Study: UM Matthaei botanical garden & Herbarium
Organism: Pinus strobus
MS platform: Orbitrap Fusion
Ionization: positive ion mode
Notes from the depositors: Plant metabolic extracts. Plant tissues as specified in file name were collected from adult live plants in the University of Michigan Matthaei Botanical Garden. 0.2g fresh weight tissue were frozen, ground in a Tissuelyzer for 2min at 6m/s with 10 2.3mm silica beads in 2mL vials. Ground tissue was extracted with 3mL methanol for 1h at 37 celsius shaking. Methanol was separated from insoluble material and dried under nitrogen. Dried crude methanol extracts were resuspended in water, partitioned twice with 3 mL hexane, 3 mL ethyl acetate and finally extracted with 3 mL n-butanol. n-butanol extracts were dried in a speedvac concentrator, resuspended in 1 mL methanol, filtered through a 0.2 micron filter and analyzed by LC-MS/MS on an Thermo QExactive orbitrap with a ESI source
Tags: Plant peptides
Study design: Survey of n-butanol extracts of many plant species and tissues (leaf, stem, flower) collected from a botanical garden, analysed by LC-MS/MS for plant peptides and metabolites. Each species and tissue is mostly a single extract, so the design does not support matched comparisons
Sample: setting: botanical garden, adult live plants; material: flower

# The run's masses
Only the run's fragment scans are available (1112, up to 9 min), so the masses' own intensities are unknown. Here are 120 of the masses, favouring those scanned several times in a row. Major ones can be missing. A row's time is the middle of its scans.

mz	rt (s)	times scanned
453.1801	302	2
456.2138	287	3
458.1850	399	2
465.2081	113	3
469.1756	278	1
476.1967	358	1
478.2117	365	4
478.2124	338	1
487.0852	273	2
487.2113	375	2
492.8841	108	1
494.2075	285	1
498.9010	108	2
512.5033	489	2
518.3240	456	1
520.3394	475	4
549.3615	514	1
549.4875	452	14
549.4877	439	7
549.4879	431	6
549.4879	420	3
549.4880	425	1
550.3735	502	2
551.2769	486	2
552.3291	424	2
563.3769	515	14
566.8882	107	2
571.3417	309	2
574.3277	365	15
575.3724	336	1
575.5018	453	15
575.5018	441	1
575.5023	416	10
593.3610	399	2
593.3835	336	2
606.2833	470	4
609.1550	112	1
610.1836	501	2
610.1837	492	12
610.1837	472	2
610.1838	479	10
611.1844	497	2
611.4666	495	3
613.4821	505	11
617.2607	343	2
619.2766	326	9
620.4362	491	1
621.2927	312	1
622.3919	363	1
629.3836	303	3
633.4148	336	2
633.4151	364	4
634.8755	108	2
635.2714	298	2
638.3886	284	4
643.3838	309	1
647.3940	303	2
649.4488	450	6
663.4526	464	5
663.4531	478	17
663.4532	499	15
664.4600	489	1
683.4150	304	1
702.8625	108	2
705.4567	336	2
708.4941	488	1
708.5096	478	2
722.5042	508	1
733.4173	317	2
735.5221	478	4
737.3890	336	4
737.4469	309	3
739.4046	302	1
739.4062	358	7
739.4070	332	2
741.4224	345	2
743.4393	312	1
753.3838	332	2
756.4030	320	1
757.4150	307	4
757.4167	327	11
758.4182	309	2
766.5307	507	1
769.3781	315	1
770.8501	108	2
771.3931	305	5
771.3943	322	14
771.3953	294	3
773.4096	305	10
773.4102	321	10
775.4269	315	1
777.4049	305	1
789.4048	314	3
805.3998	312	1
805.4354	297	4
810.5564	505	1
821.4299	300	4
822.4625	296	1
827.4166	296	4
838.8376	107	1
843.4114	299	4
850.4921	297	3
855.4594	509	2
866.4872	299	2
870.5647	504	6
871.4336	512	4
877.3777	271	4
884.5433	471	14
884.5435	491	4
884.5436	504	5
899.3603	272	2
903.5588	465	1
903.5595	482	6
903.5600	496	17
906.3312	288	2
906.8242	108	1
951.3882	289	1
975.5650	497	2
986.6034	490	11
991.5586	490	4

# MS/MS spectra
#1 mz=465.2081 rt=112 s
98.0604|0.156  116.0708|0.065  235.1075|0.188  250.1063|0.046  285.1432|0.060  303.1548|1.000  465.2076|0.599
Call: Tentatively COC1=C(NC(CCC(N)=O)COC2OC(CO)C(O)C(O)C2O)CC(O)(CO)CC1=O or a related isomer (C19H32N2O11, [M+H]+). Confidence 0.51.
Assigned peaks:
465.2076 C19H33N2O11+ (precursor)
303.1548 C13H23N2O6+ (C6H10O5 lost)
235.1075 C12H15N2O3+
116.0708 C5H10NO2+
98.0604 C5H8NO+
Candidates for C19H32N2O11 [M+H]+, with the chance of each:
COC1=C(NC(CCC(N)=O)COC2OC(CO)C(O)C(O)C2O)CC(O)(CO)CC1=O (0.26)
COC1=C(NC(CCC(N)=O)COC2C(CO)OC(O)C(O)C2O)CC(O)(CO)CC1=O (0.13)
none of these (0.61)

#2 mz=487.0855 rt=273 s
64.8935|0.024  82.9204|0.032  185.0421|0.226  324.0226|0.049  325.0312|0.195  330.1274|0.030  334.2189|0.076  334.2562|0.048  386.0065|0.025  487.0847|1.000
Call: Likely Myricitrin, CC1OC(Oc2c(-c3cc(O)c(O)c(O)c3)oc3cc(O)cc(O)c3c2=O)C(O)C(O)C1O or a close isomer (C21H20O12, [M+Na]+). Confidence 0.85. Likely class: Flavonoids. A better scan would help confirm this.
Assigned peaks:
487.0847 C21H20NaO12+ (precursor)
325.0312 C15H10NaO7+ (C6H10O5 lost)
185.0421 C6H10NaO5+
Candidates for C21H20O12 [M+Na]+, with the chance of each:
Myricitrin, CC1OC(Oc2c(-c3cc(O)c(O)c(O)c3)oc3cc(O)cc(O)c3c2=O)C(O)C(O)C1O (0.37)
none of these (0.63)

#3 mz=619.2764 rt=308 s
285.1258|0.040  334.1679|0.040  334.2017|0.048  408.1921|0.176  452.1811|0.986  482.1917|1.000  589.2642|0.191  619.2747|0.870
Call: Ion C33H39N4O8+, likely [M+H]+ of C33H38N4O8; structure open. Confidence 0.75.
Assigned peaks:
619.2747 C33H39N4O8+ (precursor)
589.2642 C32H37N4O7+ (CH2O lost)
482.1917 C25H28N3O7+ (C8H11NO lost)
452.1811 C24H26N3O6+ (C9H13NO2 lost)
408.1921 C23H26N3O4+
334.2017 C19H28NO4+

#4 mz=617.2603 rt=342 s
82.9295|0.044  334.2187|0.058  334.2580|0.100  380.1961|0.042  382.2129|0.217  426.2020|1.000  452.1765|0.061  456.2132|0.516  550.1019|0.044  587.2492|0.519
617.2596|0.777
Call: Ion C32H41O12+, likely [M+H]+ of C32H40O12; structure open. A better scan would help confirm this. Confidence 0.85.
Assigned peaks:
617.2596 C32H41O12+ (precursor)
587.2492 C31H39O11+ (CH2O lost)
456.2132 C26H32O7+•
426.2020 C25H30O6+•
382.2129 C24H30O4+•

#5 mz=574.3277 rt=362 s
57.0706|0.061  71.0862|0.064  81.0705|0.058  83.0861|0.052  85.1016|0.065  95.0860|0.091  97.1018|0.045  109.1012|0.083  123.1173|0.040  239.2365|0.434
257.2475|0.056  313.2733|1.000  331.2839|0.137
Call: Tentatively the lipid SQMG 16:0 (C25H48O11S, [M+NH4]+). Confidence 0.58.
Assigned peaks:
331.2839 C19H39O4+
313.2733 C19H37O3+
257.2475 C16H33O2+
239.2365 C16H31O+
123.1173 C9H15+
109.1012 C8H13+
97.1018 C7H13+
95.0860 C7H11+
85.1016 C6H13+
83.0861 C6H11+
81.0705 C6H9+
71.0862 C5H11+
57.0706 C4H9+

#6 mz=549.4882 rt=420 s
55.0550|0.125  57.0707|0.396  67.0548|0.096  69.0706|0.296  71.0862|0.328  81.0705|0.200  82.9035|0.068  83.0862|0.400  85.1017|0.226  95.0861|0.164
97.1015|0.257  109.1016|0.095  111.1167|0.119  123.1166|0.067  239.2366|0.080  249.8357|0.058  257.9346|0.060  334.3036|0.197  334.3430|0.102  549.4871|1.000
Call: Ion C35H65O4+, likely [M+H-H2O]+ of C35H66O5; structure open. Confidence 0.93. Likely class: Glycerolipids.
Assigned peaks:
549.4871 C35H65O4+ (precursor)
239.2366 C16H31O+
123.1166 C9H15+
111.1167 C8H15+
109.1016 C8H13+
97.1015 C7H13+
95.0861 C7H11+
85.1017 C6H13+
83.0862 C6H11+
81.0705 C6H9+
71.0862 C5H11+
69.0706 C5H9+
67.0548 C5H7+
57.0707 C4H9+
55.0550 C4H7+

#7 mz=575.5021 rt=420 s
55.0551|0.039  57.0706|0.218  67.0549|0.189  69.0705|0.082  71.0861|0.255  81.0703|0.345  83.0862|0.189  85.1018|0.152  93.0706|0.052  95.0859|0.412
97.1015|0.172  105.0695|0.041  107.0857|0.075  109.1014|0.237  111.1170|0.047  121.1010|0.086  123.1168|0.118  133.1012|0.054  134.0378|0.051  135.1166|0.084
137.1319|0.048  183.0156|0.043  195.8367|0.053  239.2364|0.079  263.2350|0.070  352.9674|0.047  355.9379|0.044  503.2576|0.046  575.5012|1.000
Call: Ion C37H67O4+, likely [M+H-H2O]+ of C37H68O5; structure open. Confidence 0.93. Likely class: Glycerolipids.
Assigned peaks:
575.5012 C37H67O4+ (precursor)
239.2364 C16H31O+
137.1319 C10H17+
135.1166 C10H15+
133.1012 C10H13+
123.1168 C9H15+
121.1010 C9H13+
111.1170 C8H15+
109.1014 C8H13+
107.0857 C8H11+
105.0695 C8H9+
97.1015 C7H13+
95.0859 C7H11+
93.0706 C7H9+
85.1018 C6H13+
83.0862 C6H11+
81.0703 C6H9+
71.0861 C5H11+
69.0705 C5H9+
67.0549 C5H7+
57.0706 C4H9+
55.0551 C4H7+

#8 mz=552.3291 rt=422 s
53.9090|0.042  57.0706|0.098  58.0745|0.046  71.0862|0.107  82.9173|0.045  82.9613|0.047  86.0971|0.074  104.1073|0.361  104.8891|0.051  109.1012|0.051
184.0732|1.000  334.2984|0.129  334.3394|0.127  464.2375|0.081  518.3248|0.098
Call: Ion C26H51NO9P+, likely [M+H]+ of C26H50NO9P; structure open. Confidence 0.89. Likely class: Glycerophospholipids.
Assigned peaks:
184.0732 C5H15NO4P+
109.1012 C8H13+
104.1073 C5H14NO+
86.0971 C5H12N+
71.0862 C5H11+
57.0706 C4H9+

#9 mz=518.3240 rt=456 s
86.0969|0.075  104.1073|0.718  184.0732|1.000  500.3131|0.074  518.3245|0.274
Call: Fragments are those of a lysophosphatidylcholine. Mass fits LPC 18:3, C26H48NO7P, as [M+H]+.
Assigned peaks:
518.3245 C26H49NO7P+ (precursor)
500.3131 C26H47NO6P+ (H2O lost)
184.0732 C5H15NO4P+
104.1073 C5H14NO+
86.0969 C5H12N+

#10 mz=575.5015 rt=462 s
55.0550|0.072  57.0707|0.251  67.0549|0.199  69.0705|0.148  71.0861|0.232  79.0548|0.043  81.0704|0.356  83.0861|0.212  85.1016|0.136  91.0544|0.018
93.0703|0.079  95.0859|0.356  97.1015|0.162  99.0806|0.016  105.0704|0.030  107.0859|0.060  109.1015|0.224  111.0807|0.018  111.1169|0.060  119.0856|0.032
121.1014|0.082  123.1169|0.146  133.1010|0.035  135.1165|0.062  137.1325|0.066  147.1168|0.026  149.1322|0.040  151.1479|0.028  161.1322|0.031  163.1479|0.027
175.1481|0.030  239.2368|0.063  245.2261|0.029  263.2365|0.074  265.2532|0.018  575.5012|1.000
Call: Ion C37H67O4+, likely [M+H-H2O]+ of C37H68O5; structure open. Confidence 0.95. Likely class: Glycerolipids.
Assigned peaks:
575.5012 C37H67O4+ (precursor)
265.2532 C18H33O+
263.2365 C18H31O+
245.2261 C18H29+
239.2368 C16H31O+
175.1481 C13H19+
163.1479 C12H19+
161.1322 C12H17+
151.1479 C11H19+
149.1322 C11H17+
147.1168 C11H15+
137.1325 C10H17+
135.1165 C10H15+
133.1010 C10H13+
123.1169 C9H15+
121.1014 C9H13+
119.0856 C9H11+
111.1169 C8H15+
111.0807 C7H11O+
109.1015 C8H13+
107.0859 C8H11+
105.0704 C8H9+
99.0806 C6H11O+
97.1015 C7H13+
95.0859 C7H11+
93.0703 C7H9+
91.0544 C7H7+
85.1016 C6H13+
83.0861 C6H11+
81.0704 C6H9+
79.0548 C6H7+
71.0861 C5H11+
69.0705 C5H9+
67.0549 C5H7+
57.0707 C4H9+
55.0550 C4H7+

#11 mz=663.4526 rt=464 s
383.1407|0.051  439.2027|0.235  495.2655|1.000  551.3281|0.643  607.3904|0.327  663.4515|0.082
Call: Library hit: Tris(2,4-di-tert-butylphenyl)phosphate; C42H63O4P; [M+H]+; CC(C)(C)c1ccc(OP(=O)(Oc2ccc(C(C)(C)C)cc2C(C)(C)C)Oc2ccc(C(C)(C)C)cc2C(C)(C)C)c(C(C)(C)C)c1. Compound class: Organic acids and derivatives > Organic phosphoric acids and derivatives.
Assigned peaks:
663.4515 C42H64O4P+ (precursor)
607.3904 C38H56O4P+ (C4H8 lost)
551.3281 C34H48O4P+ (C8H16 lost)
495.2655 C30H40O4P+ (C12H24 lost)
439.2027 C26H32O4P+
383.1407 C22H24O4P+

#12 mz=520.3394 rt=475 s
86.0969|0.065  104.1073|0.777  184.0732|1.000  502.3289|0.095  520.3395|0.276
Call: Lipid: LPC 18:2 (C26H50NO7P, [M+H]+).
Assigned peaks:
520.3395 C26H51NO7P+ (precursor)
502.3289 C26H49NO6P+ (H2O lost)
184.0732 C5H15NO4P+
104.1073 C5H14NO+
86.0969 C5H12N+

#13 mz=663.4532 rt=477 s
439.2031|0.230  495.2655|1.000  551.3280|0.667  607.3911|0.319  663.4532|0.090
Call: Tris(2,4-di-tert-butylphenyl)phosphate, C42H63O4P, [M+H]+, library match (level 2). SMILES CC(C)(C)c1ccc(OP(=O)(Oc2ccc(C(C)(C)C)cc2C(C)(C)C)Oc2ccc(C(C)(C)C)cc2C(C)(C)C)c(C(C)(C)C)c1. (Organic acids and derivatives / Organic phosphoric acids and derivatives).
Assigned peaks:
663.4532 C42H64O4P+ (precursor)
607.3911 C38H56O4P+ (C4H8 lost)
551.3280 C34H48O4P+ (C8H16 lost)
495.2655 C30H40O4P+ (C12H24 lost)
439.2031 C26H32O4P+

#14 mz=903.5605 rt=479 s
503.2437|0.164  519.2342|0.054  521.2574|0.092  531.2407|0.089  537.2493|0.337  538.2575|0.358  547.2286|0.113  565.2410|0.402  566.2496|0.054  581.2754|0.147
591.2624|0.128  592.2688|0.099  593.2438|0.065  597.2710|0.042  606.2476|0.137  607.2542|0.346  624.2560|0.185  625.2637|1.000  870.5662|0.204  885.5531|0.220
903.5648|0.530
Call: Tentatively C=Cc1c(C)c2cc3nc(c4c5nc(cc6[nH]c(cc1[nH]2)c(C)c6CC)C(C)=C5C(=O)OC4(O)C(=O)OC)C(CCC(=O)OCC=C(C)CCCC(C)CCCC(C)CCCC(C)C)C3C or a related isomer (C55H74N4O7, [M+H]+). Confidence 0.61. Likely class: Tetrapyrroles and derivatives.
Assigned peaks:
903.5648 C55H75N4O7+ (precursor)
885.5531 C55H73N4O6+ (H2O lost)
625.2637 C35H37N4O7+
624.2560 C35H36N4O7+•
607.2542 C35H35N4O6+
606.2476 C37H36NO7+
597.2710 C34H37N4O6+
592.2688 C37H38NO6+
591.2624 C35H35N4O5+
581.2754 C34H37N4O5+
537.2493 C32H33N4O4+
521.2574 C32H33N4O3+

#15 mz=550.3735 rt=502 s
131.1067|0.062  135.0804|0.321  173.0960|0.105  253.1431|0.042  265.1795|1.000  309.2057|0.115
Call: [M+NH4]+ of C31H48O7; best candidate, uncertain: CCCCOCCOCC(O)COc1ccc(C(C)(C)c2ccc(OCC(O)COCCCC)cc2)cc1. Confidence 0.65. Likely class: Benzene and substituted derivatives.
Assigned peaks:
309.2057 C18H29O4+
265.1795 C16H25O3+
253.1431 C14H21O4+
173.0960 C12H13O+
135.0804 C9H11O+
131.1067 C7H15O2+
Candidates for C31H48O7 [M+NH4]+, with the chance of each:
CCCCOCCOCC(O)COc1ccc(C(C)(C)c2ccc(OCC(O)COCCCC)cc2)cc1 (0.65)
CC(C)COCCOCC(O)COc1ccc(C(C)(C)c2ccc(OCC(O)COCC(C)C)cc2)cc1 (in silico) (0.03)
none of these (0.32)

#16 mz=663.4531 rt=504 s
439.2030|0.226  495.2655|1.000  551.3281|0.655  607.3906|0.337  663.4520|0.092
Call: C42H63O4P, seen as [M+H]+. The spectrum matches Tris(2,4-di-tert-butylphenyl)phosphate, CC(C)(C)c1ccc(OP(=O)(Oc2ccc(C(C)(C)C)cc2C(C)(C)C)Oc2ccc(C(C)(C)C)cc2C(C)(C)C)c(C(C)(C)C)c1 (MSI level 2). Class: Organic acids and derivatives > Organic phosphoric acids and derivatives.
Assigned peaks:
663.4520 C42H64O4P+ (precursor)
607.3906 C38H56O4P+ (C4H8 lost)
551.3281 C34H48O4P+ (C8H16 lost)
495.2655 C30H40O4P+ (C12H24 lost)
439.2030 C26H32O4P+

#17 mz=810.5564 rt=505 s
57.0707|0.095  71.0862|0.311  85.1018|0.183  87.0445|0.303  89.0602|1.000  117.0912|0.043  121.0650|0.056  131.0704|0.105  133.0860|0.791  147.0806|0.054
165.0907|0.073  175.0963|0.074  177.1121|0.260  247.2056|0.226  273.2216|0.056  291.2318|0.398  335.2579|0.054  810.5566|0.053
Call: Tentatively CCCCCCCCCc1ccc(OCCOCCOCCOCCOCCOCCOCCOCCOCCOCCOCCOCCOCCO)cc1 or a related isomer (C41H76O14, [M+NH4]+). Confidence 0.52.
Assigned peaks:
810.5566 C41H80NO14+ (precursor)
335.2579 C21H35O3+
291.2318 C19H31O2+
273.2216 C19H29O+
247.2056 C17H27O+
177.1121 C8H17O4+
175.0963 C8H15O4+
165.0907 C10H13O2+
147.0806 C10H11O+
133.0860 C6H13O3+
131.0704 C6H11O3+
121.0650 C8H9O+
117.0912 C6H13O2+
89.0602 C4H9O2+
87.0445 C4H7O2+
85.1018 C6H13+
71.0862 C5H11+
57.0707 C4H9+
Candidates for C41H76O14 [M+NH4]+, with the chance of each:
CCCCCCCCCc1ccc(OCCOCCOCCOCCOCCOCCOCCOCCOCCOCCOCCOCCOCCO)cc1 (0.23)
CCCCCCC(C)(C)c1ccc(OCCOCCOCCOCCOCCOCCOCCOCCOCCOCCOCCOCCOCCO)cc1 (0.05)
CCC(C)CCC(CC)c1ccc(OCCOCCOCCOCCOCCOCCOCCOCCOCCOCCOCCOCCOCCO)cc1 (0.05)
CCCCCC(C)(CC)c1ccc(OCCOCCOCCOCCOCCOCCOCCOCCOCCOCCOCCOCCOCCO)cc1 (0.03)
none of these (0.64)

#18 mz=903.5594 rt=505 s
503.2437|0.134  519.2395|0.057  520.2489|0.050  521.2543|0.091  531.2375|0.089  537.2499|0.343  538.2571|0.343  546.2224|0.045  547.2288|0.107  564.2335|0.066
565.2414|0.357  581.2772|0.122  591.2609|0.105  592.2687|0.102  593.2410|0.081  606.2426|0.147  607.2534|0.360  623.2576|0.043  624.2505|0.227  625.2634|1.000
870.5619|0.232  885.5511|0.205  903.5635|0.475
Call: Tentatively C=Cc1c(C)c2cc3nc(c4c5nc(cc6[nH]c(cc1[nH]2)c(C)c6CC)C(C)=C5C(=O)OC4(O)C(=O)OC)C(CCC(=O)OCC=C(C)CCCC(C)CCCC(C)CCCC(C)C)C3C or a related isomer (C55H74N4O7, [M+H]+). Confidence 0.60. Likely class: Tetrapyrroles and derivatives.
Assigned peaks:
903.5635 C55H75N4O7+ (precursor)
885.5511 C55H73N4O6+ (H2O lost)
625.2634 C35H37N4O7+
607.2534 C35H35N4O6+
593.2410 C34H33N4O6+
592.2687 C37H38NO6+
591.2609 C35H35N4O5+
581.2772 C34H37N4O5+
546.2224 C30H32N3O7+
537.2499 C32H33N4O4+
520.2489 C34H34NO4+

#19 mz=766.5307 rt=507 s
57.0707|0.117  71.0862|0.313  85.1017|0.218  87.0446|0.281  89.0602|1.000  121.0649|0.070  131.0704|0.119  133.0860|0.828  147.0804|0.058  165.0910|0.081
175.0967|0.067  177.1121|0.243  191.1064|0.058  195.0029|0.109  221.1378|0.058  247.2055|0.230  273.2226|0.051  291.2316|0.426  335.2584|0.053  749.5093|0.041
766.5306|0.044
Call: Tentatively CCCCCCCCCc1ccc(OCCOCCOCCOCCOCCOCCOCCOCCOCCOCCOCCOCCO)cc1 or a related isomer (C39H72O13, [M+NH4]+). Confidence 0.52.
Assigned peaks:
766.5306 C39H76NO13+ (precursor)
749.5093 C39H73O13+ (NH3 lost)
335.2584 C21H35O3+
291.2316 C19H31O2+
273.2226 C19H29O+
247.2055 C17H27O+
221.1378 C10H21O5+
191.1064 C12H15O2+
177.1121 C8H17O4+
175.0967 C8H15O4+
165.0910 C10H13O2+
147.0804 C10H11O+
133.0860 C6H13O3+
131.0704 C6H11O3+
121.0649 C8H9O+
89.0602 C4H9O2+
87.0446 C4H7O2+
85.1017 C6H13+
71.0862 C5H11+
57.0707 C4H9+
Candidates for C39H72O13 [M+NH4]+, with the chance of each:
CCCCCCCCCc1ccc(OCCOCCOCCOCCOCCOCCOCCOCCOCCOCCOCCOCCO)cc1 (0.33)
CCCCCCC(C)(C)c1ccc(OCCOCCOCCOCCOCCOCCOCCOCCOCCOCCOCCOCCO)cc1 (0.04)
none of these (0.63)

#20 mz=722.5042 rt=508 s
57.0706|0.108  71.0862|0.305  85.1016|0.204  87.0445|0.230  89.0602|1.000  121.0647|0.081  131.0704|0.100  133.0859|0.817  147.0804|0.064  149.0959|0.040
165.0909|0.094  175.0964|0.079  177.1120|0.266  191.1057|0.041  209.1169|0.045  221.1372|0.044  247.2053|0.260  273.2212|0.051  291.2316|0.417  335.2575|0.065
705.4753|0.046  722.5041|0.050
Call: Tentatively CCCCCCCCCc1ccc(OCCOCCOCCOCCOCCOCCOCCOCCOCCOCCOCCO)cc1 or a related isomer (C37H68O12, [M+NH4]+). Confidence 0.53. Likely class: Phenol ethers.
Assigned peaks:
722.5041 C37H72NO12+ (precursor)
705.4753 C37H69O12+ (NH3 lost)
335.2575 C21H35O3+
291.2316 C19H31O2+
273.2212 C19H29O+
247.2053 C17H27O+
209.1169 C12H17O3+
177.1120 C8H17O4+
175.0964 C8H15O4+
165.0909 C10H13O2+
149.0959 C10H13O+
147.0804 C10H11O+
133.0859 C6H13O3+
131.0704 C6H11O3+
121.0647 C8H9O+
89.0602 C4H9O2+
87.0445 C4H7O2+
85.1016 C6H13+
71.0862 C5H11+
57.0706 C4H9+
Candidates for C37H68O12 [M+NH4]+, with the chance of each:
CCCCCCCCCc1ccc(OCCOCCOCCOCCOCCOCCOCCOCCOCCOCCOCCO)cc1 (0.37)
CCCCCCC(C)(C)c1ccc(OCCOCCOCCOCCOCCOCCOCCOCCOCCOCCOCCO)cc1 (0.11)
CCC(C)CCC(CC)c1ccc(OCCOCCOCCOCCOCCOCCOCCOCCOCCOCCOCCO)cc1 (0.06)
none of these (0.46)

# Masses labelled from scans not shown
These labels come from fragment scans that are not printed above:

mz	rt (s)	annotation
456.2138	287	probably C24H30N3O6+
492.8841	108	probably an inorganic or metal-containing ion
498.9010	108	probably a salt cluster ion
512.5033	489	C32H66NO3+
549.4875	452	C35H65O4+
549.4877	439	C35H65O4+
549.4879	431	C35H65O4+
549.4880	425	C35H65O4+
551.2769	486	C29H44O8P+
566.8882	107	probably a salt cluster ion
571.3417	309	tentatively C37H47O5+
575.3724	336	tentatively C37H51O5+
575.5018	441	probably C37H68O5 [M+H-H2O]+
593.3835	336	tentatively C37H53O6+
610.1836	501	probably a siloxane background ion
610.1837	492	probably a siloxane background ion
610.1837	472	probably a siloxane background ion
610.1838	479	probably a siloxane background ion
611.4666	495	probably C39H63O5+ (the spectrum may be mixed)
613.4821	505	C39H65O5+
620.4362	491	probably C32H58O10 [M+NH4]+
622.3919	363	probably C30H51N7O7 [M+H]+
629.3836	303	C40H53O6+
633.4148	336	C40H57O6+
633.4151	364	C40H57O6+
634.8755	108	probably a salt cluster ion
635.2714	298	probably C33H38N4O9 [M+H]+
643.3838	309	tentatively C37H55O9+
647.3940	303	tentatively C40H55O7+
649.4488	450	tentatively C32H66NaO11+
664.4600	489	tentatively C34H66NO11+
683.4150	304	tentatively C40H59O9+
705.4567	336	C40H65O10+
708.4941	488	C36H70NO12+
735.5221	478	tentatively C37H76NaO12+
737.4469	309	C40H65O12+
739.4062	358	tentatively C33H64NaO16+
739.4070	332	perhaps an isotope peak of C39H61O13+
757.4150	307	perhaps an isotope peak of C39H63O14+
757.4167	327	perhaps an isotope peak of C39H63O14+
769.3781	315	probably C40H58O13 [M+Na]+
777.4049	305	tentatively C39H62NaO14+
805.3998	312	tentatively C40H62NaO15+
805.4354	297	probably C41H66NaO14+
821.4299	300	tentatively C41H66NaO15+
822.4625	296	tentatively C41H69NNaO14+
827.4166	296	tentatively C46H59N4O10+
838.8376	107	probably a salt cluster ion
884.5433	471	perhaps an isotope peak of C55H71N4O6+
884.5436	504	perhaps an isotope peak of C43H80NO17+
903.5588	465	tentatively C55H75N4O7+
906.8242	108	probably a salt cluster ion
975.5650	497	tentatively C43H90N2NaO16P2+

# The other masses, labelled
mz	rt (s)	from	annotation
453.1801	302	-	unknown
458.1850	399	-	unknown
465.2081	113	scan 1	tentatively COC1=C(NC(CCC(N)=O)COC2OC(CO)C(O)C(O)C2O)CC(O)(CO)CC1=O or an isomer, C19H32N2O11 [M+H]+
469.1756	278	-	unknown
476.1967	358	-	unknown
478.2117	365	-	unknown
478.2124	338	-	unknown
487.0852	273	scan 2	likely Myricitrin or an isomer, C21H20O12 [M+Na]+
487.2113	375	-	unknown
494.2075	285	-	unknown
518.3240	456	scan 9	LPC 18:3, C26H48NO7P [M+H]+
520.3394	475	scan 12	LPC 18:2, C26H50NO7P [M+H]+
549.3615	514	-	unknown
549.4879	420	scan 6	probably C35H66O5 [M+H-H2O]+
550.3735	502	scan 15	tentatively CCCCOCCOCC(O)COc1ccc(C(C)(C)c2ccc(OCC(O)COCCCC)cc2)cc1, C31H48O7 [M+NH4]+, usually a lab contaminant
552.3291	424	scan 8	probably C26H50NO9P [M+H]+
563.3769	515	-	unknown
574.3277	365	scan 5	tentatively SQMG 16:0, C25H48O11S [M+NH4]+
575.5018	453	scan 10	probably C37H68O5 [M+H-H2O]+
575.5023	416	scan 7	probably C37H68O5 [M+H-H2O]+
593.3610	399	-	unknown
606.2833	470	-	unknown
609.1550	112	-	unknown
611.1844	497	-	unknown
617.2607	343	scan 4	probably C32H40O12 [M+H]+
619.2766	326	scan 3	probably C33H38N4O8 [M+H]+
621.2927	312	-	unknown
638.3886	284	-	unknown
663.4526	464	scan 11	putatively Tris(2,4-di-tert-butylphenyl)phosphate, C42H63O4P [M+H]+, usually a lab contaminant
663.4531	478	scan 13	putatively Tris(2,4-di-tert-butylphenyl)phosphate, C42H63O4P [M+H]+, usually a lab contaminant
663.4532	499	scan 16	putatively Tris(2,4-di-tert-butylphenyl)phosphate, C42H63O4P [M+H]+, usually a lab contaminant
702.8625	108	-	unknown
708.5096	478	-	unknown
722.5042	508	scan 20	tentatively CCCCCCCCCc1ccc(OCCOCCOCCOCCOCCOCCOCCOCCOCCOCCOCCO)cc1 or an isomer, C37H68O12 [M+NH4]+, usually a lab contaminant
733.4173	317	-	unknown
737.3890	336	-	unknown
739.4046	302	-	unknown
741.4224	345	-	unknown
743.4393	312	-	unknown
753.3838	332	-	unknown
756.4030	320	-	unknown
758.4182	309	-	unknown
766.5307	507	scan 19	tentatively CCCCCCCCCc1ccc(OCCOCCOCCOCCOCCOCCOCCOCCOCCOCCOCCOCCO)cc1 or an isomer, C39H72O13 [M+NH4]+, usually a lab contaminant
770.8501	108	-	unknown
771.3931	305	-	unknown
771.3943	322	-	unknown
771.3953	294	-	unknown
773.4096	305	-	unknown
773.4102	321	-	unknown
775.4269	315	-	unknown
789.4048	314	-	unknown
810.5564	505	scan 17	tentatively CCCCCCCCCc1ccc(OCCOCCOCCOCCOCCOCCOCCOCCOCCOCCOCCOCCOCCO)cc1 or an isomer, C41H76O14 [M+NH4]+, usually a lab contaminant
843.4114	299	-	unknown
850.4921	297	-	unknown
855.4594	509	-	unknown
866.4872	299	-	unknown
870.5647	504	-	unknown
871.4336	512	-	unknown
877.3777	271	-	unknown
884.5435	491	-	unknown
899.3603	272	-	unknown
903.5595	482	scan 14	tentatively C=Cc1c(C)c2cc3nc(c4c5nc(cc6[nH]c(cc1[nH]2)c(C)c6CC)C(C)=C5C(=O)OC4(O)C(=O)OC)C(CCC(=O)OCC=C(C)CCCC(C)CCCC(C)CCCC(C)C)C3C or an isomer, C55H74N4O7 [M+H]+
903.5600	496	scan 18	tentatively C=Cc1c(C)c2cc3nc(c4c5nc(cc6[nH]c(cc1[nH]2)c(C)c6CC)C(C)=C5C(=O)OC4(O)C(=O)OC)C(CCC(=O)OCC=C(C)CCCC(C)CCCC(C)CCCC(C)C)C3C or an isomer, C55H74N4O7 [M+H]+
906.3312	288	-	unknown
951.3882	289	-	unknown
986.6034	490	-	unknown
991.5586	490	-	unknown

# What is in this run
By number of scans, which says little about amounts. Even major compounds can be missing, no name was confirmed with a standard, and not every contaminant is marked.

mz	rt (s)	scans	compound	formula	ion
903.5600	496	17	tentatively C=Cc1c(C)c2cc3nc(c4c5nc(cc6[nH]c(cc1[nH]2)c(C)c6CC)C(C)=C5C(=O)OC4(O)C(=O)OC)C(CCC(=O)OCC=C(C)CCCC(C)CCCC(C)CCCC(C)C)C3C or an isomer	C55H74N4O7	[M+H]+
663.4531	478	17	putatively Tris(2,4-di-tert-butylphenyl)phosphate, usually a lab contaminant	C42H63O4P	[M+H]+
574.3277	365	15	tentatively SQMG 16:0	C25H48O11S	[M+NH4]+
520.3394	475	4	LPC 18:2	C26H50NO7P	[M+H]+
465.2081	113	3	tentatively COC1=C(NC(CCC(N)=O)COC2OC(CO)C(O)C(O)C2O)CC(O)(CO)CC1=O or an isomer	C19H32N2O11	[M+H]+
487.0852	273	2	likely Myricitrin or an isomer	C21H20O12	[M+Na]+
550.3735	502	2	tentatively CCCCOCCOCC(O)COc1ccc(C(C)(C)c2ccc(OCC(O)COCCCC)cc2)cc1, usually a lab contaminant	C31H48O7	[M+NH4]+
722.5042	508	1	tentatively CCCCCCCCCc1ccc(OCCOCCOCCOCCOCCOCCOCCOCCOCCOCCOCCO)cc1 or an isomer, usually a lab contaminant	C37H68O12	[M+NH4]+
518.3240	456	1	LPC 18:3	C26H48NO7P	[M+H]+
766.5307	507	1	tentatively CCCCCCCCCc1ccc(OCCOCCOCCOCCOCCOCCOCCOCCOCCOCCOCCOCCO)cc1 or an isomer, usually a lab contaminant	C39H72O13	[M+NH4]+
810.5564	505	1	tentatively CCCCCCCCCc1ccc(OCCOCCOCCOCCOCCOCCOCCOCCOCCOCCOCCOCCOCCO)cc1 or an isomer, usually a lab contaminant	C41H76O14	[M+NH4]+